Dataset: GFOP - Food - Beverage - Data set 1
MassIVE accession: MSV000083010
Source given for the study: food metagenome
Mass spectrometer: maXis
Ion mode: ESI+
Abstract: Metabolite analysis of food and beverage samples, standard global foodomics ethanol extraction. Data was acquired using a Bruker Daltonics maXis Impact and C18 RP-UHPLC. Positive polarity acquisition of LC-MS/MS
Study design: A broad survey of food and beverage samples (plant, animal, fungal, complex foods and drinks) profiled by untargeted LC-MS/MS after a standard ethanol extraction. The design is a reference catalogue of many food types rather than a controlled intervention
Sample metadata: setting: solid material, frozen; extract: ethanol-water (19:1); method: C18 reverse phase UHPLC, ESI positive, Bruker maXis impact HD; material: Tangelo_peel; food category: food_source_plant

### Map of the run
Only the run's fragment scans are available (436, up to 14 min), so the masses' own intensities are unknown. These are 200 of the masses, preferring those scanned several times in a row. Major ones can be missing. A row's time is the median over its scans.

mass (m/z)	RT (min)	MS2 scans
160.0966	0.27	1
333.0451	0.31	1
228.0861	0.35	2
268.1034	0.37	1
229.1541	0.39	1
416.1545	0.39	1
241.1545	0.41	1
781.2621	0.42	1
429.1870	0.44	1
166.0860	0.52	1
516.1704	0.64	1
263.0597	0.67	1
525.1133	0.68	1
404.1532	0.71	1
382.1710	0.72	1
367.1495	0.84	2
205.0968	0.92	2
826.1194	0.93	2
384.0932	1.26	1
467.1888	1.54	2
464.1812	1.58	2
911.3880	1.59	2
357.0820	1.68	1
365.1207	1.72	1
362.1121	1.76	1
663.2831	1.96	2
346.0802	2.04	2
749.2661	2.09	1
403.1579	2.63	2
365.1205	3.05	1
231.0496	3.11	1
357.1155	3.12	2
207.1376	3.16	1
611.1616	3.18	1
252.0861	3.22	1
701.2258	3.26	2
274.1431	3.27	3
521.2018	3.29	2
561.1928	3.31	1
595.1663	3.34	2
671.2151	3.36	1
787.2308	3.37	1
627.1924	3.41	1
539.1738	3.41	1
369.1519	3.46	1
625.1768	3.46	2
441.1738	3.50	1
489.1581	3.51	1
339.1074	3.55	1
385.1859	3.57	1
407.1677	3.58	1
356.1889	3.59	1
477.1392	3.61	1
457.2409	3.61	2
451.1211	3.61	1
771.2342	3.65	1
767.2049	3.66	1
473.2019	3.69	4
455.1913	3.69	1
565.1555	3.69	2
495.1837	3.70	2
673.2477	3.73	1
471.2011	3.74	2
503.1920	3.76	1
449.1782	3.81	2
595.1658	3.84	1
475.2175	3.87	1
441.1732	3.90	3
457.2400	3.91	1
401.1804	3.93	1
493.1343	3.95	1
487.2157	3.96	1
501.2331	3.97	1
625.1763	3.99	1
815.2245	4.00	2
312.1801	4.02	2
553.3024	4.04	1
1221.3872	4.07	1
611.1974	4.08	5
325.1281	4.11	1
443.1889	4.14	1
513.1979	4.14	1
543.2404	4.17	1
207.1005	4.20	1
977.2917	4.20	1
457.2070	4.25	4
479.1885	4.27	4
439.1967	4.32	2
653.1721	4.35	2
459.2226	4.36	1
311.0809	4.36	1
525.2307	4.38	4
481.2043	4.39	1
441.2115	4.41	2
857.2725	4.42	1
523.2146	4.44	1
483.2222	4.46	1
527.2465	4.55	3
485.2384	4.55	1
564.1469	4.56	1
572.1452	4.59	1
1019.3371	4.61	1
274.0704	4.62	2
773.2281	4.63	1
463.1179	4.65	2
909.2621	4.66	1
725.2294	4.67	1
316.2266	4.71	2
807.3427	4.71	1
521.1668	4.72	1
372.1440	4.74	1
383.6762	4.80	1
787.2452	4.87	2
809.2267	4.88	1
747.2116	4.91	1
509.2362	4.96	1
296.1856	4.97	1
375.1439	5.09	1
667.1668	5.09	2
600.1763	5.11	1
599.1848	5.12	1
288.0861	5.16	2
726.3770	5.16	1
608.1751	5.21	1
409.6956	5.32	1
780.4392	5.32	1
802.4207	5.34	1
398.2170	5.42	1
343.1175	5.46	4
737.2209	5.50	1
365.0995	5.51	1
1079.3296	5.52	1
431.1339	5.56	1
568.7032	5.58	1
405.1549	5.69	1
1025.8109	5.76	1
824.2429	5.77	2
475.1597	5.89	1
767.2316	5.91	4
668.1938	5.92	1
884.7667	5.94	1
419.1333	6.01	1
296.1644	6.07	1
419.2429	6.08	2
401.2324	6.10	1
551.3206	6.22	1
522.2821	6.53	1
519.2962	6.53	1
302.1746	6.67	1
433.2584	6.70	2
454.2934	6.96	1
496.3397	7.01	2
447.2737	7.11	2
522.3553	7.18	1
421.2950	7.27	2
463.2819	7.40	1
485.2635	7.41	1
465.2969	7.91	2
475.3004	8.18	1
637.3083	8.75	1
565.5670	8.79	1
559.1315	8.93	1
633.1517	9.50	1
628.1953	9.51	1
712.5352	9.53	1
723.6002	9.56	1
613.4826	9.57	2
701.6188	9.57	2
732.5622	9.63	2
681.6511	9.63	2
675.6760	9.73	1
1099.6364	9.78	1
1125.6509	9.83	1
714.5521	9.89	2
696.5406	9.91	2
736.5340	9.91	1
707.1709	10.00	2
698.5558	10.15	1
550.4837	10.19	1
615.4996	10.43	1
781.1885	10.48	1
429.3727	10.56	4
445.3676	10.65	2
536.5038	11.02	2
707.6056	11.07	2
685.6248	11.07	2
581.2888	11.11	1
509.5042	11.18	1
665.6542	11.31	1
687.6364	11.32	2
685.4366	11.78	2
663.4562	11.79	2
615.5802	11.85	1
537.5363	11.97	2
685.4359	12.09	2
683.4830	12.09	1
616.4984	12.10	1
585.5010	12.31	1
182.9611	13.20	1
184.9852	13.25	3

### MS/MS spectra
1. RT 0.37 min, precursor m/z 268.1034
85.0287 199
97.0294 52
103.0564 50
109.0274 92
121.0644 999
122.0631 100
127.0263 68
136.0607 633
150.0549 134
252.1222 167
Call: Tentatively Adenosine, Nc1ncnc2c1ncn2C1OC(CO)C(O)C1O or a related isomer (C10H13N5O4, [M+H]+). This scan alone may not settle the call.
Candidates for C10H13N5O4 [M+H]+, with the chance of each: Adenosine, Nc1ncnc2c1ncn2C1OC(CO)C(O)C1O: 0.39; 2-(6-aminopurin-9-yl)-2-(hydroxymethyl)oxolane-3,4-diol, Nc1ncnc2c1ncn2C1(CO)OCC(O)C1O: 0.04; something else: 0.57
Fragment ions: 85.0287 = C4H5O2+; 109.0274 = C6H5O2+; 150.0549 = C8H8NO2+

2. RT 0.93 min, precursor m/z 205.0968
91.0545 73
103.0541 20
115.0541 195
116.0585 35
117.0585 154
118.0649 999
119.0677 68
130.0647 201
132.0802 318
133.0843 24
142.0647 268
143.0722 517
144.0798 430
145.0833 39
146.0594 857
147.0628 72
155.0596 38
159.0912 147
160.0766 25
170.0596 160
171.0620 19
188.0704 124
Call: C11H12N2O2, seen as [M+H]+. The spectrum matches Tryptophan, C(N)(Cc1c[nH]c2ccccc12)C(=O)O (MSI level 2).
Fragment ions: 91.0545 = C7H7+; 115.0541 = C9H7+ loss of C2H6N2O2; 118.0649 = C8H8N+ (*c1c[nH]c2ccccc12); 130.0647 = C9H8N+ indolylmethyl (quinolinium); 132.0802 = C9H10N+ (*Cc1c[nH]c2ccccc12); 142.0647 = C10H8N+ loss of CH5NO2; 143.0722 = C10H9N+•; 144.0798 = C10H10N+ loss of CH3NO2; 146.0594 = C9H8NO+ loss of C2H5NO; 159.0912 = C10H11N2+ tryptophan immonium; 170.0596 = C11H8NO+ loss of H2O + NH3; 188.0704 = C11H10NO2+ loss of NH3

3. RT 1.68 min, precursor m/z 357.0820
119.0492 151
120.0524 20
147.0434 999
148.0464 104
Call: Likely Coumaroyl + C6H9O8, O=C(C=Cc1ccc(O)cc1)OC(C(=O)O)C(O)C(O)C(O)C(=O)O (C15H16O10, [M+H]+).
Candidates for C15H16O10 [M+H]+, with the chance of each: Coumaroyl + C6H9O8, O=C(C=Cc1ccc(O)cc1)OC(C(=O)O)C(O)C(O)C(O)C(=O)O: 0.81; something else: 0.19
Fragment ions: 119.0492 = C8H7O+ (*C=Cc1ccc(O)cc1); 147.0434 = C9H7O2+ coumaroyl acylium

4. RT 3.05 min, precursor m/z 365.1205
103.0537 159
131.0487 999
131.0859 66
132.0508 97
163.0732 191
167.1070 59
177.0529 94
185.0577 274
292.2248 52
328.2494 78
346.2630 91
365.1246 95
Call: Tentatively COc1cc(C=CCOC2OC(CO)C(O)C(O)C2O)ccc1O or a related isomer (C16H22O8, [M+Na]+).
Fragment ions: 103.0537 = C8H7+; 131.0487 = C9H7O+; 131.0859 = C10H11+; 163.0732 = C8H12NaO2+; 167.1070 = C10H15O2+; 185.0577 = C10H10NaO2+

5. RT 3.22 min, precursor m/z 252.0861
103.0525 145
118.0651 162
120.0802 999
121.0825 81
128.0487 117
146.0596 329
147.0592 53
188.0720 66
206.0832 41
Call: Tentatively n-carboxyacetyl-d-phenylalanine, O=C(O)CC(=O)NC(Cc1ccccc1)C(=O)O (C12H13NO5, [M+H]+).
Candidates for C12H13NO5 [M+H]+, with the chance of each: n-carboxyacetyl-d-phenylalanine, O=C(O)CC(=O)NC(Cc1ccccc1)C(=O)O: 0.52; something else: 0.48
Fragment ions: 118.0651 = C8H8N+; 120.0802 = C8H10N+; 128.0487 = C9H6N+; 146.0596 = C9H8NO+

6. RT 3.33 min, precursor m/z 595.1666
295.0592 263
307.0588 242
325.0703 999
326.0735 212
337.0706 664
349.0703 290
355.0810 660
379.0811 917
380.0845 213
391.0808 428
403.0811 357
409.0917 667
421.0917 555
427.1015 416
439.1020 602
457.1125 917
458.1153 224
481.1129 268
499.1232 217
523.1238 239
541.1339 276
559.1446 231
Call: [M+H]+ of Vicenin 2 (C27H30O15); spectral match. C1(O)C(CO)OC(c2c(O)c(C3OC(CO)C(O)C(O)C3O)c3oc(-c4ccc(O)cc4)cc(=O)c3c2O)C(O)C1O Alternative with the same formula: 5,7-dihydroxy-3-(4-hydroxyphenyl)-6,8-bis[3,4,5-trihydroxy-6-(hydroxymethyl)oxan-2-yl]chromen-4-one (O=c1c(-c2ccc(O)cc2)coc2c(C3OC(CO)C(O)C(O)C3O)c(O)c(C3OC(CO)C(O)C(O)C3O)c(O)c12). (Phenylpropanoids and polyketides > Flavonoids).
Fragment ions: 295.0592 = C17H11O5+; 307.0588 = C18H11O5+; 325.0703 = C18H13O6+; 337.0706 = C19H13O6+; 355.0810 = C19H15O7+; 427.1015 = C22H19O9+; 457.1125 = C23H21O10+; 481.1129 = C25H21O10+; 499.1232 = C25H23O11+; 523.1238 = C27H23O11+; 541.1339 = C27H25O12+ loss of 3 H2O; 559.1446 = C27H27O13+ loss of 2 H2O

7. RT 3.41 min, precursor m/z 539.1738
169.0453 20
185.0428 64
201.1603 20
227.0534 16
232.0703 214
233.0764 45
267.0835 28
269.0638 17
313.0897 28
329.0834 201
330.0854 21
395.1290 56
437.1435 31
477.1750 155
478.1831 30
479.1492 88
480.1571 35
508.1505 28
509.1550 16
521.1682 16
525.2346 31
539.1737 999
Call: Tentatively COc1cc(C=CCO)cc(OC)c1OC1OC(COC(=O)CC(C)(O)CC(=O)O)C(O)C(O)C1O or a related isomer (C23H32O13, [M+Na]+). Likely class: Saccharolipids.
Fragment ions: 232.0703 = C11H13NaO4+•; 267.0835 = C11H16NaO6+; 269.0638 = C12H13O7+; 329.0834 = C12H18NaO9+; 395.1290 = C17H24NaO9+; 437.1435 = C21H25O10+; 479.1492 = C21H28NaO11+ loss of C2H4O2; 480.1571 = C21H29NaO11+•; 539.1737 = precursor

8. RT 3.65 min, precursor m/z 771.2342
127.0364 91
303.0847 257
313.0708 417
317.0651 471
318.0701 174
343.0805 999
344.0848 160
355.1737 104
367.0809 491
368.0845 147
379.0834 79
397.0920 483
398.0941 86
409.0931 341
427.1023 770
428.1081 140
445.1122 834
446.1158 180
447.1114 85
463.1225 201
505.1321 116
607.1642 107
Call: Tentatively 7-O-[alpha-rhamnosyl-(1->2)-glucosyl]isoscoparin, COc1cc(-c2cc(=O)c3c(O)c(C4OC(CO)C(O)C(O)C4O)c(OC4OC(CO)C(O)C(O)C4OC4OC(C)C(O)C(O)C4O)cc3o2)ccc1O or a related isomer (C34H42O20, [M+H]+). Likely class: Flavonoids.
Fragment ions: 303.0847 = C16H15O6+; 313.0708 = C17H13O6+; 317.0651 = C16H13O7+; 343.0805 = C18H15O7+; 355.1737 = C18H27O7+; 367.0809 = C20H15O7+; 397.0920 = C21H17O8+; 427.1023 = C22H19O9+; 445.1122 = C22H21O10+; 447.1114 = C18H23O13+; 463.1225 = C22H23O11+; 505.1321 = C24H25O12+; 607.1642 = C28H31O15+

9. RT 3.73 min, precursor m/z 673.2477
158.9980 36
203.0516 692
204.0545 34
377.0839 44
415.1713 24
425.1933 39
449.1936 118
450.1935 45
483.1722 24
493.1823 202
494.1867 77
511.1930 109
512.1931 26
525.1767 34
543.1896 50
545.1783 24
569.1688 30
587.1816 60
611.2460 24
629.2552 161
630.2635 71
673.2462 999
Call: Tentatively CC1(C)OC2CC(=O)OCC23C1CC(=O)C1(C)C3CCC(C)(C(OC2OC(CO)C(O)C(O)C2O)c2ccoc2)C12OC2C(=O)O or a related isomer (C32H42O14, [M+Na]+).
Fragment ions: 203.0516 = C6H12NaO6+; 377.0839 = C16H18NaO9+; 493.1823 = C26H30NaO8+; 511.1930 = C26H32NaO9+; 629.2552 = C31H42NaO12+ loss of CO2; 673.2462 = precursor

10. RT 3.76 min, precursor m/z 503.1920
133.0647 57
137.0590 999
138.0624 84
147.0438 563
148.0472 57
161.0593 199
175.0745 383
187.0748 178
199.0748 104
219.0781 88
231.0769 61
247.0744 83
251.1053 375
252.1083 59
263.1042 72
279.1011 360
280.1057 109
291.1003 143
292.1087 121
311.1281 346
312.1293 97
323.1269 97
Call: [M+H-H2O]+, C26H32O11, COc1cc(C2Oc3c(OC)cc(C=CCO)cc3C2CO)ccc1OC1OC(CO)C(O)C(O)C1O, Dehydrodiconiferyl alcohol 4-O-beta-D-glucopyranoside [level 2] No standard was run, so an isomer is possible. (2-arylbenzofuran flavonoids).
Fragment ions: 133.0647 = C9H9O+; 137.0590 = C8H9O2+; 161.0593 = C10H9O2+; 175.0745 = C11H11O2+; 187.0748 = C12H11O2+; 199.0748 = C13H11O2+; 247.0744 = C17H11O2+; 251.1053 = C17H15O2+; 279.1011 = C18H15O3+; 291.1003 = C19H15O3+; 292.1087 = C19H16O3+•; 311.1281 = C19H19O4+; 323.1269 = C20H19O4+

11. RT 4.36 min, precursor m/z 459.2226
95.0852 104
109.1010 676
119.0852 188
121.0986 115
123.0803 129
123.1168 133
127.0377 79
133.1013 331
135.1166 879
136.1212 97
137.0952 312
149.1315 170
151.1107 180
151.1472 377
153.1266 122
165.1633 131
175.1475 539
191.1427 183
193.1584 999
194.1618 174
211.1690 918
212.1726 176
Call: Tentatively CC1=CC(=O)CC(C)(C)C1CCC(C)OC1OC(COC(=O)CC(=O)O)C(O)C(O)C1O or a related isomer (C22H34O10, [M+H]+). Likely class: Fatty Acyls.
Fragment ions: 95.0852 = C7H11+; 109.1010 = C8H13+; 119.0852 = C9H11+; 123.0803 = C8H11O+; 123.1168 = C9H15+; 133.1013 = C10H13+; 135.1166 = C10H15+; 137.0952 = C9H13O+; 149.1315 = C11H17+; 151.1107 = C10H15O+; 151.1472 = C11H19+; 153.1266 = C10H17O+; 165.1633 = C12H21+; 175.1475 = C13H19+; 191.1427 = C13H19O+; 193.1584 = C13H21O+; 211.1690 = C13H23O2+

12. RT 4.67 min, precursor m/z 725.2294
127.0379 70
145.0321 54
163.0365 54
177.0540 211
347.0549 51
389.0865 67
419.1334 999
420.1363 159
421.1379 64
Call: Tentatively Natsudaidain 3-(4-O-3-hydroxy-3-methylglutaroylglucoside), COc1ccc(-c2oc3c(OC)c(OC)c(OC)c(OC)c3c(=O)c2OC2OC(CO)C(OC(=O)CC(C)(O)CC(=O)O)C(O)C2O)cc1OC or a related isomer (C33H40O18, [M+H]+). Likely class: Flavonoids.
Candidates for C33H40O18 [M+H]+, with the chance of each: Natsudaidain 3-(4-O-3-hydroxy-3-methylglutaroylglucoside), COc1ccc(-c2oc3c(OC)c(OC)c(OC)c(OC)c3c(=O)c2OC2OC(CO)C(OC(=O)CC(C)(O)CC(=O)O)C(O)C2O)cc1OC: 0.43; COc1ccc(-c2oc3c(OC)c(OC)c(OC)c(OC)c3c(=O)c2OC2OC(COC(=O)CC(C)(O)CC(=O)O)C(O)C(O)C2O)cc1OC: 0.36; something else: 0.21
Fragment ions: 127.0379 = C6H7O3+; 177.0540 = C10H9O3+; 347.0549 = C20H11O6+; 389.0865 = C19H17O9+; 419.1334 = C21H23O9+

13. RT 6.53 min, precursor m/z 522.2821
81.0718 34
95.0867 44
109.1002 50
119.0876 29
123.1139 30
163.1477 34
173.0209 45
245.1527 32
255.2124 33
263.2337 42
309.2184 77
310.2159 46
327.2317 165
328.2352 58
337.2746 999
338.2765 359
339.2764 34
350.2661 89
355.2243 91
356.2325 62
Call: A weak lead: LPS 18:2, C24H44NO9P, [M+H]+.
Fragment ions: 109.1002 = C8H13+; 173.0209 = C3H10O6P+; 309.2184 = C15H34O4P+; 310.2159 = C21H28NO+; 327.2317 = C22H31O2+; 355.2243 = C16H36O6P+

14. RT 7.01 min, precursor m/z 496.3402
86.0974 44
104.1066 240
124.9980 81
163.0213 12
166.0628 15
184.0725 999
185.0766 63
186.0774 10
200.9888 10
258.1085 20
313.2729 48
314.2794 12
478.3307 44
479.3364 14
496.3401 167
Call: Level 3: LPC 16:0 | C24H50NO7P | [M+H]+.
Fragment ions: 104.1066 = C5H14NO+; 184.0725 = C5H15NO4P+; 313.2729 = C19H37O3+; 496.3401 = precursor

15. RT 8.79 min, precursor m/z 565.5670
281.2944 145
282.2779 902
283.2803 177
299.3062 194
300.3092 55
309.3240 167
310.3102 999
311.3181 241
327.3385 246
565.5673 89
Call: Tentatively N-[2-(hexadecanoylamino)ethyl]octadecanamide, CCCCCCCCCCCCCCCCCC(=O)NCCNC(=O)CCCCCCCCCCCCCCC or a related isomer (C36H72N2O2, [M+H]+). Likely class: Fatty Acyls.
Candidates for C36H72N2O2 [M+H]+, with the chance of each: N-[2-(hexadecanoylamino)ethyl]octadecanamide, CCCCCCCCCCCCCCCCCC(=O)NCCNC(=O)CCCCCCCCCCCCCCC: 0.43; something else: 0.57
Fragment ions: 281.2944 = C18H37N2+; 282.2779 = C18H36NO+; 299.3062 = C18H39N2O+; 310.3102 = C20H40NO+; 565.5673 = precursor

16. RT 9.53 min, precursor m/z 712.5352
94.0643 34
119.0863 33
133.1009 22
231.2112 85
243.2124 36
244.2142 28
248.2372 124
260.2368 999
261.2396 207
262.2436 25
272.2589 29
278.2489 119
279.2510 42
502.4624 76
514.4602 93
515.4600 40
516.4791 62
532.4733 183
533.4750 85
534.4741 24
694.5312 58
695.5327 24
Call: A weak lead: HexCer 34:3;O3, C40H73NO9, [M+H]+.
Fragment ions: 231.2112 = C17H27+; 248.2372 = C17H30N+; 260.2368 = C18H30N+; 502.4624 = C33H60NO2+; 514.4602 = C34H60NO2+; 515.4600 = C38H59+; 532.4733 = C34H62NO3+

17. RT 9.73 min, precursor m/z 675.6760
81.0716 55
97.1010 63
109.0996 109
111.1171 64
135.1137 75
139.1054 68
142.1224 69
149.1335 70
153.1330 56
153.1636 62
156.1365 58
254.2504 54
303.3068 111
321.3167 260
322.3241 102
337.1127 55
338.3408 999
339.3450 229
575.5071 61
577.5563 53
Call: A weak lead: FA 22:1 amide, C22H43NO, [2M+H]+. This ion alone may not settle the call.
Fragment ions: 97.1010 = C7H13+; 111.1171 = C8H15+; 142.1224 = C8H16NO+; 153.1636 = C11H21+; 338.3408 = C22H44NO+

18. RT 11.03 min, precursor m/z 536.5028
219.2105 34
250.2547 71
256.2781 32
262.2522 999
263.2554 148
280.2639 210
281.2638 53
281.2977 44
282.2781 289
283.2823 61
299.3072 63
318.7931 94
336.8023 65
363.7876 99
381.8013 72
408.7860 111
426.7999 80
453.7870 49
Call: A weak lead: Cer 34:2;O2, C34H65NO3, [M+H]+. This ion alone may not settle the call.
Fragment ions: 262.2522 = C18H32N+; 280.2639 = C18H34NO+; 282.2781 = C18H36NO+

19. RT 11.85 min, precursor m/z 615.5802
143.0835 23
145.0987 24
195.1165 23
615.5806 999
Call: Tentatively CCCCCCCCCCCCCCCCCC(=O)NCCNC(=O)CCCCCCCCCCCCCCCCC or a related isomer (C38H76N2O2, [M+Na]+). Likely class: Fatty Acyls. This ion alone may not settle the call.

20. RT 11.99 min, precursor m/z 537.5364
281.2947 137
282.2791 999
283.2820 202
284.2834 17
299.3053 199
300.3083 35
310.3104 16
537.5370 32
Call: Tentatively N-[2-(hexadecanoylamino)ethyl]hexadecanamide, CCCCCCCCCCCCCCCC(=O)NCCNC(=O)CCCCCCCCCCCCCCC or a related isomer (C34H68N2O2, [M+H]+). Likely class: Fatty Acyls.
Fragment ions: 281.2947 = C18H37N2+; 282.2791 = C18H36NO+; 299.3053 = C18H39N2O+; 537.5370 = precursor

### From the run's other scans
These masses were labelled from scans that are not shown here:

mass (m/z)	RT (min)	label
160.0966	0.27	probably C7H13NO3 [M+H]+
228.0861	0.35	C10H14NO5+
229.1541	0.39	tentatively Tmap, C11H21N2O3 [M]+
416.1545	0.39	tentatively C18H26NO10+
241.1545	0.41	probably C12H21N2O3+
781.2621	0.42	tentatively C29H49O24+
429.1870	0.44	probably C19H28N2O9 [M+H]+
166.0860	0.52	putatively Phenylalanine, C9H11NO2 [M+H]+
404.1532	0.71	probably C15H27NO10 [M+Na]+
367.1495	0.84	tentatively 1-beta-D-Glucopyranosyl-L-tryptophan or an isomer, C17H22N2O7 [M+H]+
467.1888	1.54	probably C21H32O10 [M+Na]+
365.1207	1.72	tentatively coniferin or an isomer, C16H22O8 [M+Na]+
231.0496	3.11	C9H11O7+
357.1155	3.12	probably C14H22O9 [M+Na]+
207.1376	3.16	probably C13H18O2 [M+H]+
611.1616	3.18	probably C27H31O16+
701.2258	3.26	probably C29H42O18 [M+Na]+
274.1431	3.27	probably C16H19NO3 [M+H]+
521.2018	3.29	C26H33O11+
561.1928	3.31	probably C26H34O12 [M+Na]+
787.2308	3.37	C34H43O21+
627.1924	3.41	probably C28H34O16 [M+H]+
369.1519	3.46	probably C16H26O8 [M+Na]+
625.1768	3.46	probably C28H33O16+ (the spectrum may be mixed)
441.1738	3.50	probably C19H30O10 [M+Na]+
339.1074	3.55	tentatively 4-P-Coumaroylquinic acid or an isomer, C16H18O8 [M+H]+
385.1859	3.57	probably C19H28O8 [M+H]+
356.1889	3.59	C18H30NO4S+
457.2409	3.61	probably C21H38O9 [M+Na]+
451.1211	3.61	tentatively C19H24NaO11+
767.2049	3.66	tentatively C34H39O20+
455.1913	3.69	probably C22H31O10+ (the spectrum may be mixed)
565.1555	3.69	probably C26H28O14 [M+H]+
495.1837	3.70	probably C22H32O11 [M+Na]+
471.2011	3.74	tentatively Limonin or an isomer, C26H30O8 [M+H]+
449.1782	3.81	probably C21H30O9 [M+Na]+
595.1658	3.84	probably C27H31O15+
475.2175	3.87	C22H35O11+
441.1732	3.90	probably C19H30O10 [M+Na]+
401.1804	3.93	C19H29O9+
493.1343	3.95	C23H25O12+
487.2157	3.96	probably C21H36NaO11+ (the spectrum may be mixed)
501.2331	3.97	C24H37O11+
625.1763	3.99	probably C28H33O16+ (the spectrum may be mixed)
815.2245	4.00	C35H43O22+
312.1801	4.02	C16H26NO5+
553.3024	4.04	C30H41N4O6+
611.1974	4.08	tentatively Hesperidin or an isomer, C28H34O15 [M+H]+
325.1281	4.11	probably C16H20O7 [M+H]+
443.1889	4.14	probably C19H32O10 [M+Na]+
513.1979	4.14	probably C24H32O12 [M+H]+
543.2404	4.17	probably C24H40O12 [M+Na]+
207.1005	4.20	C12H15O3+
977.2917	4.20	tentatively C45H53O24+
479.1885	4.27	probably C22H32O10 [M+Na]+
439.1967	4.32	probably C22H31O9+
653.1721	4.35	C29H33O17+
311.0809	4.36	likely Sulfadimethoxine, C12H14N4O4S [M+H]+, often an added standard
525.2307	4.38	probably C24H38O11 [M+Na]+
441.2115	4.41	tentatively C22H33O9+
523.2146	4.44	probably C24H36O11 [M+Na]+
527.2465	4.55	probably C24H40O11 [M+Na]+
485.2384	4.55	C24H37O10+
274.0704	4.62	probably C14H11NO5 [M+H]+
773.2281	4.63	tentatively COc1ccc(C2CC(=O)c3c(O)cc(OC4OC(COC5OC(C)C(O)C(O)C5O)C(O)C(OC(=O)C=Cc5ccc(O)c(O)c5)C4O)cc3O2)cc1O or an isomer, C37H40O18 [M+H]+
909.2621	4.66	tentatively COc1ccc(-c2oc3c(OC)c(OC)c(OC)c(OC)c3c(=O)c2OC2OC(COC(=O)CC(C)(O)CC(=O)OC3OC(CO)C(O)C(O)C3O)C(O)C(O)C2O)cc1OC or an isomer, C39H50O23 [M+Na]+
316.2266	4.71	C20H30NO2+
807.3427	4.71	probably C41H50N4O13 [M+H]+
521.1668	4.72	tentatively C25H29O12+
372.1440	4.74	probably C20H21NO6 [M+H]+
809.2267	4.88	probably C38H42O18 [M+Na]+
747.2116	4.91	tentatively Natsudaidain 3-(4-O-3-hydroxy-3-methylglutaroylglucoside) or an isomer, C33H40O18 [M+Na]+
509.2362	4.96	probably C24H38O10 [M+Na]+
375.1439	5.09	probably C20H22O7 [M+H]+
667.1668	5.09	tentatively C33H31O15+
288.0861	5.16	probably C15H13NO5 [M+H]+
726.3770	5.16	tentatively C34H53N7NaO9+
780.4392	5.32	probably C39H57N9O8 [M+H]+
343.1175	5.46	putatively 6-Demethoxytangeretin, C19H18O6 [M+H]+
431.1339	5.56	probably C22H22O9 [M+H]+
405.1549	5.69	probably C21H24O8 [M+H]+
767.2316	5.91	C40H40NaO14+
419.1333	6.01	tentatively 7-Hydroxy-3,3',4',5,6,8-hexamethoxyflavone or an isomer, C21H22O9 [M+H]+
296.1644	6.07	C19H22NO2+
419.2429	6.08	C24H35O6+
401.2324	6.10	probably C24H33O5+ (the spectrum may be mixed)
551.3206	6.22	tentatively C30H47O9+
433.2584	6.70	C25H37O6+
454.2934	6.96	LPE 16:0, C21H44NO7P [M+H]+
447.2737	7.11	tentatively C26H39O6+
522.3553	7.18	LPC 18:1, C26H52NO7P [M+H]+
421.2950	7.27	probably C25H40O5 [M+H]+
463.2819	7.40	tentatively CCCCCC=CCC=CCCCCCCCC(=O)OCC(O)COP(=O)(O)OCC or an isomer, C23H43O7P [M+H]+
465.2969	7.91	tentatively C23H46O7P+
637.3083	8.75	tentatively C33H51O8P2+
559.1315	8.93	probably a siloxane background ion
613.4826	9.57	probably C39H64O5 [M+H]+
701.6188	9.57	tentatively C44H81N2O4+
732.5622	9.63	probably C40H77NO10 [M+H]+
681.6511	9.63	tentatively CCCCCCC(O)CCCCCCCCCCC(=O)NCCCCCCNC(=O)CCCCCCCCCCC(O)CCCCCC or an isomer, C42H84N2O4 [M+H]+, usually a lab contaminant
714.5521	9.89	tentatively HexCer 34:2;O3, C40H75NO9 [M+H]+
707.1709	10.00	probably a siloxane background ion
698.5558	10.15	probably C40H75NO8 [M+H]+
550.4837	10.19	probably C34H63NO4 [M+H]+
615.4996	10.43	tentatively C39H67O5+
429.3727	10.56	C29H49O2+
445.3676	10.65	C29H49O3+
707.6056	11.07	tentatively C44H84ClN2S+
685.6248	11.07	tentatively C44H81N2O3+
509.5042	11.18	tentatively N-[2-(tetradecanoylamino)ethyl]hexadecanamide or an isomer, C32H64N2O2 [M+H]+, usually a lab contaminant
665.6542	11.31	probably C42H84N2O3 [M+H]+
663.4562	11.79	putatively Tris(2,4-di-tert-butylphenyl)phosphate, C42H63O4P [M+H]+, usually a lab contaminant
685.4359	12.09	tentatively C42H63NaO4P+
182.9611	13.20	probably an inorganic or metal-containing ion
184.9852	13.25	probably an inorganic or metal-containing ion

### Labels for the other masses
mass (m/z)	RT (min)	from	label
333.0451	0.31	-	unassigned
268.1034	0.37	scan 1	tentatively Adenosine or an isomer, C10H13N5O4 [M+H]+
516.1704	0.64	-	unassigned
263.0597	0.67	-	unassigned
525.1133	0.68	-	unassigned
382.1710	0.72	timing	probably [M+H]+ of the molecule that gives 404.1532 (C15H27NO10)
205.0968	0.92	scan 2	putatively Tryptophan, C11H12N2O2 [M+H]+
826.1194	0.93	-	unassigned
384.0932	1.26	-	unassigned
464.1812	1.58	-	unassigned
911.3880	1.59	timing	probably [2M+Na]+ of the molecule that gives 467.1888 (C21H32O10)
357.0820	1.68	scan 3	likely Coumaroyl + C6H9O8, C15H16O10 [M+H]+
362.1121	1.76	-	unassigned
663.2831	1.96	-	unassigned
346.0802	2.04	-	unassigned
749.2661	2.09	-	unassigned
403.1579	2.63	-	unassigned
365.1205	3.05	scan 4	tentatively COc1cc(C=CCOC2OC(CO)C(O)C(O)C2O)ccc1O or an isomer, C16H22O8 [M+Na]+
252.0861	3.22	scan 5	tentatively n-carboxyacetyl-d-phenylalanine, C12H13NO5 [M+H]+
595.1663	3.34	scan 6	putatively Vicenin 2 or an isomer, C27H30O15 [M+H]+
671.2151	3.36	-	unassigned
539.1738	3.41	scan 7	tentatively COc1cc(C=CCO)cc(OC)c1OC1OC(COC(=O)CC(C)(O)CC(=O)O)C(O)C(O)C1O or an isomer, C23H32O13 [M+Na]+
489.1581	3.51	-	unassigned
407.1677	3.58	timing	probably [M+Na]+ of the molecule that gives 385.1859 (C19H28O8)
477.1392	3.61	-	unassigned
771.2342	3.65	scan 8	tentatively 7-O-[alpha-rhamnosyl-(1->2)-glucosyl]isoscoparin or an isomer, C34H42O20 [M+H]+
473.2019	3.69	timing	probably [M+H]+ of the molecule that gives 495.1837 (C22H32O11)
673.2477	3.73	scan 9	tentatively CC1(C)OC2CC(=O)OCC23C1CC(=O)C1(C)C3CCC(C)(C(OC2OC(CO)C(O)C(O)C2O)c2ccoc2)C12OC2C(=O)O or an isomer, C32H42O14 [M+Na]+
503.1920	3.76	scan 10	putatively Dehydrodiconiferyl alcohol 4-O-beta-D-glucopyranoside or an isomer, C26H32O11 [M+H-H2O]+
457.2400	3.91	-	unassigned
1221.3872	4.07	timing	probably [2M+H]+ of the molecule that gives 611.1974 (tentatively Hesperidin or an isomer)
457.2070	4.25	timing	probably [M+H]+ of the molecule that gives 479.1885 (C22H32O10)
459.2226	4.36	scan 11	tentatively CC1=CC(=O)CC(C)(C)C1CCC(C)OC1OC(COC(=O)CC(=O)O)C(O)C(O)C1O or an isomer, C22H34O10 [M+H]+
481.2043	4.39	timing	probably [M+Na]+ of the molecule that gives 459.2226 (C22H34O10)
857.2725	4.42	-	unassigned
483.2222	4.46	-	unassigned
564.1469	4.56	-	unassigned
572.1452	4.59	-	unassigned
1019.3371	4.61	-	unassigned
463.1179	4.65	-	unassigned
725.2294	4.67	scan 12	tentatively Natsudaidain 3-(4-O-3-hydroxy-3-methylglutaroylglucoside) or an isomer, C33H40O18 [M+H]+
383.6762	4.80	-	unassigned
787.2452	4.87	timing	probably [M+H]+ of the molecule that gives 809.2267 (C38H42O18)
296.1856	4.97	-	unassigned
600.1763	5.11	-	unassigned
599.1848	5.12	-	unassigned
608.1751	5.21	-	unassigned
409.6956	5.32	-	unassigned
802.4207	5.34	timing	probably [M+Na]+ of the molecule that gives 780.4392 (C39H57N9O8)
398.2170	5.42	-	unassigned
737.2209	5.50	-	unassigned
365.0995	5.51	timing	probably [M+Na]+ of the molecule that gives 343.1175 (putatively 6-Demethoxytangeretin)
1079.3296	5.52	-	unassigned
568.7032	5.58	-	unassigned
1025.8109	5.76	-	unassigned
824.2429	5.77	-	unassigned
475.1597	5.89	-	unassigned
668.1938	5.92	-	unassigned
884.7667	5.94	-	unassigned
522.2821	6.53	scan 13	tentatively LPS 18:2, C24H44NO9P [M+H]+
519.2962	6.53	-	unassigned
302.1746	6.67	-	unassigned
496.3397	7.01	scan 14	LPC 16:0, C24H50NO7P [M+H]+
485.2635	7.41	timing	probably [M+Na]+ of the molecule that gives 463.2819 (tentatively CCCCCC=CCC=CCCCCCCCC(=O)OCC(O)COP(=O)(O)OCC or an isomer)
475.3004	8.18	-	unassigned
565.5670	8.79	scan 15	tentatively N-[2-(hexadecanoylamino)ethyl]octadecanamide or an isomer, C36H72N2O2 [M+H]+, usually a lab contaminant
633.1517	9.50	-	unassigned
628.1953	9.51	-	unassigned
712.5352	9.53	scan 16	tentatively HexCer 34:3;O3, C40H73NO9 [M+H]+
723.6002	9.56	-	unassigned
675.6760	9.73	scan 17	tentatively FA 22:1 amide, C22H43NO [2M+H]+, usually a lab contaminant
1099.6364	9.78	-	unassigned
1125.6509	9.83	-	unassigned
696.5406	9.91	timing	probably [M+H-H2O]+ of the molecule that gives 714.5521 (tentatively HexCer 34:2;O3)
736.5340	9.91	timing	probably [M+Na]+ of the molecule that gives 714.5521 (tentatively HexCer 34:2;O3)
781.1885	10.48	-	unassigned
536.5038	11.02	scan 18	tentatively Cer 34:2;O2, C34H65NO3 [M+H]+
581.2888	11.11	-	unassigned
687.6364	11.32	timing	probably [M+Na]+ of the molecule that gives 665.6542 (C42H84N2O3)
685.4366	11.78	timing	probably [M+Na]+ of the molecule that gives 663.4562 (putatively Tris(2,4-di-tert-butylphenyl)phosphate), usually a lab contaminant
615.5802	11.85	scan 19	tentatively CCCCCCCCCCCCCCCCCC(=O)NCCNC(=O)CCCCCCCCCCCCCCCCC or an isomer, C38H76N2O2 [M+Na]+, usually a lab contaminant
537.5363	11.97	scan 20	tentatively N-[2-(hexadecanoylamino)ethyl]hexadecanamide or an isomer, C34H68N2O2 [M+H]+, usually a lab contaminant
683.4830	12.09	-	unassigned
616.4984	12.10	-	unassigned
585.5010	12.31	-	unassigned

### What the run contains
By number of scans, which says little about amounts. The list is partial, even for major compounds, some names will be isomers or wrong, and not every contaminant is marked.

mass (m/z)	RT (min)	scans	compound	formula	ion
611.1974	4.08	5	tentatively Hesperidin or an isomer	C28H34O15	[M+H]+
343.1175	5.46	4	putatively 6-Demethoxytangeretin	C19H18O6	[M+H]+
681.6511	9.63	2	tentatively CCCCCCC(O)CCCCCCCCCCC(=O)NCCCCCCNC(=O)CCCCCCCCCCC(O)CCCCCC or an isomer, usually a lab contaminant	C42H84N2O4	[M+H]+
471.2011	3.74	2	tentatively Limonin or an isomer	C26H30O8	[M+H]+
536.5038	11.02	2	tentatively Cer 34:2;O2	C34H65NO3	[M+H]+
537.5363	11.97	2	tentatively N-[2-(hexadecanoylamino)ethyl]hexadecanamide or an isomer, usually a lab contaminant	C34H68N2O2	[M+H]+
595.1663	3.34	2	putatively Vicenin 2 or an isomer	C27H30O15	[M+H]+
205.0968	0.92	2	putatively Tryptophan	C11H12N2O2	[M+H]+
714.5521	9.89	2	tentatively HexCer 34:2;O3	C40H75NO9	[M+H]+
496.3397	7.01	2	LPC 16:0	C24H50NO7P	[M+H]+
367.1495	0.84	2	tentatively 1-beta-D-Glucopyranosyl-L-tryptophan or an isomer	C17H22N2O7	[M+H]+
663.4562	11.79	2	putatively Tris(2,4-di-tert-butylphenyl)phosphate, usually a lab contaminant	C42H63O4P	[M+H]+
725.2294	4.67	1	tentatively Natsudaidain 3-(4-O-3-hydroxy-3-methylglutaroylglucoside) or an isomer	C33H40O18	[M+H]+
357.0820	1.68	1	likely Coumaroyl + C6H9O8	C15H16O10	[M+H]+
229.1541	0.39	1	tentatively Tmap	C11H21N2O3	[M]+
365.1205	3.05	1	tentatively COc1cc(C=CCOC2OC(CO)C(O)C(O)C2O)ccc1O or an isomer	C16H22O8	[M+Na]+
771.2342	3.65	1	tentatively 7-O-[alpha-rhamnosyl-(1->2)-glucosyl]isoscoparin or an isomer	C34H42O20	[M+H]+
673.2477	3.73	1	tentatively CC1(C)OC2CC(=O)OCC23C1CC(=O)C1(C)C3CCC(C)(C(OC2OC(CO)C(O)C(O)C2O)c2ccoc2)C12OC2C(=O)O or an isomer	C32H42O14	[M+Na]+
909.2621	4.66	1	tentatively COc1ccc(-c2oc3c(OC)c(OC)c(OC)c(OC)c3c(=O)c2OC2OC(COC(=O)CC(C)(O)CC(=O)OC3OC(CO)C(O)C(O)C3O)C(O)C(O)C2O)cc1OC or an isomer	C39H50O23	[M+Na]+
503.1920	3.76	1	putatively Dehydrodiconiferyl alcohol 4-O-beta-D-glucopyranoside or an isomer	C26H32O11	[M+H-H2O]+
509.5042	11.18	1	tentatively N-[2-(tetradecanoylamino)ethyl]hexadecanamide or an isomer, usually a lab contaminant	C32H64N2O2	[M+H]+
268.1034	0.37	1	tentatively Adenosine or an isomer	C10H13N5O4	[M+H]+
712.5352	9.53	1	tentatively HexCer 34:3;O3	C40H73NO9	[M+H]+
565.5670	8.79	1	tentatively N-[2-(hexadecanoylamino)ethyl]octadecanamide or an isomer, usually a lab contaminant	C36H72N2O2	[M+H]+
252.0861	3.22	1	tentatively n-carboxyacetyl-d-phenylalanine	C12H13NO5	[M+H]+
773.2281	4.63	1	tentatively COc1ccc(C2CC(=O)c3c(O)cc(OC4OC(COC5OC(C)C(O)C(O)C5O)C(O)C(OC(=O)C=Cc5ccc(O)c(O)c5)C4O)cc3O2)cc1O or an isomer	C37H40O18	[M+H]+
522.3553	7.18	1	LPC 18:1	C26H52NO7P	[M+H]+
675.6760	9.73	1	tentatively FA 22:1 amide, usually a lab contaminant	C22H43NO	[2M+H]+
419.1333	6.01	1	tentatively 7-Hydroxy-3,3',4',5,6,8-hexamethoxyflavone or an isomer	C21H22O9	[M+H]+
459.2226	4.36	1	tentatively CC1=CC(=O)CC(C)(C)C1CCC(C)OC1OC(COC(=O)CC(=O)O)C(O)C(O)C1O or an isomer	C22H34O10	[M+H]+
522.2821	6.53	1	tentatively LPS 18:2	C24H44NO9P	[M+H]+
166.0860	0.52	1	putatively Phenylalanine	C9H11NO2	[M+H]+
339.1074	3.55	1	tentatively 4-P-Coumaroylquinic acid or an isomer	C16H18O8	[M+H]+
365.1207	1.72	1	tentatively coniferin or an isomer	C16H22O8	[M+Na]+
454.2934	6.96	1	LPE 16:0	C21H44NO7P	[M+H]+
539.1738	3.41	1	tentatively COc1cc(C=CCO)cc(OC)c1OC1OC(COC(=O)CC(C)(O)CC(=O)O)C(O)C(O)C1O or an isomer	C23H32O13	[M+Na]+
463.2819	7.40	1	tentatively CCCCCC=CCC=CCCCCCCCC(=O)OCC(O)COP(=O)(O)OCC or an isomer	C23H43O7P	[M+H]+
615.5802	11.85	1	tentatively CCCCCCCCCCCCCCCCCC(=O)NCCNC(=O)CCCCCCCCCCCCCCCCC or an isomer, usually a lab contaminant	C38H76N2O2	[M+Na]+
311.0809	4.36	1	likely Sulfadimethoxine, often an added standard	C12H14N4O4S	[M+H]+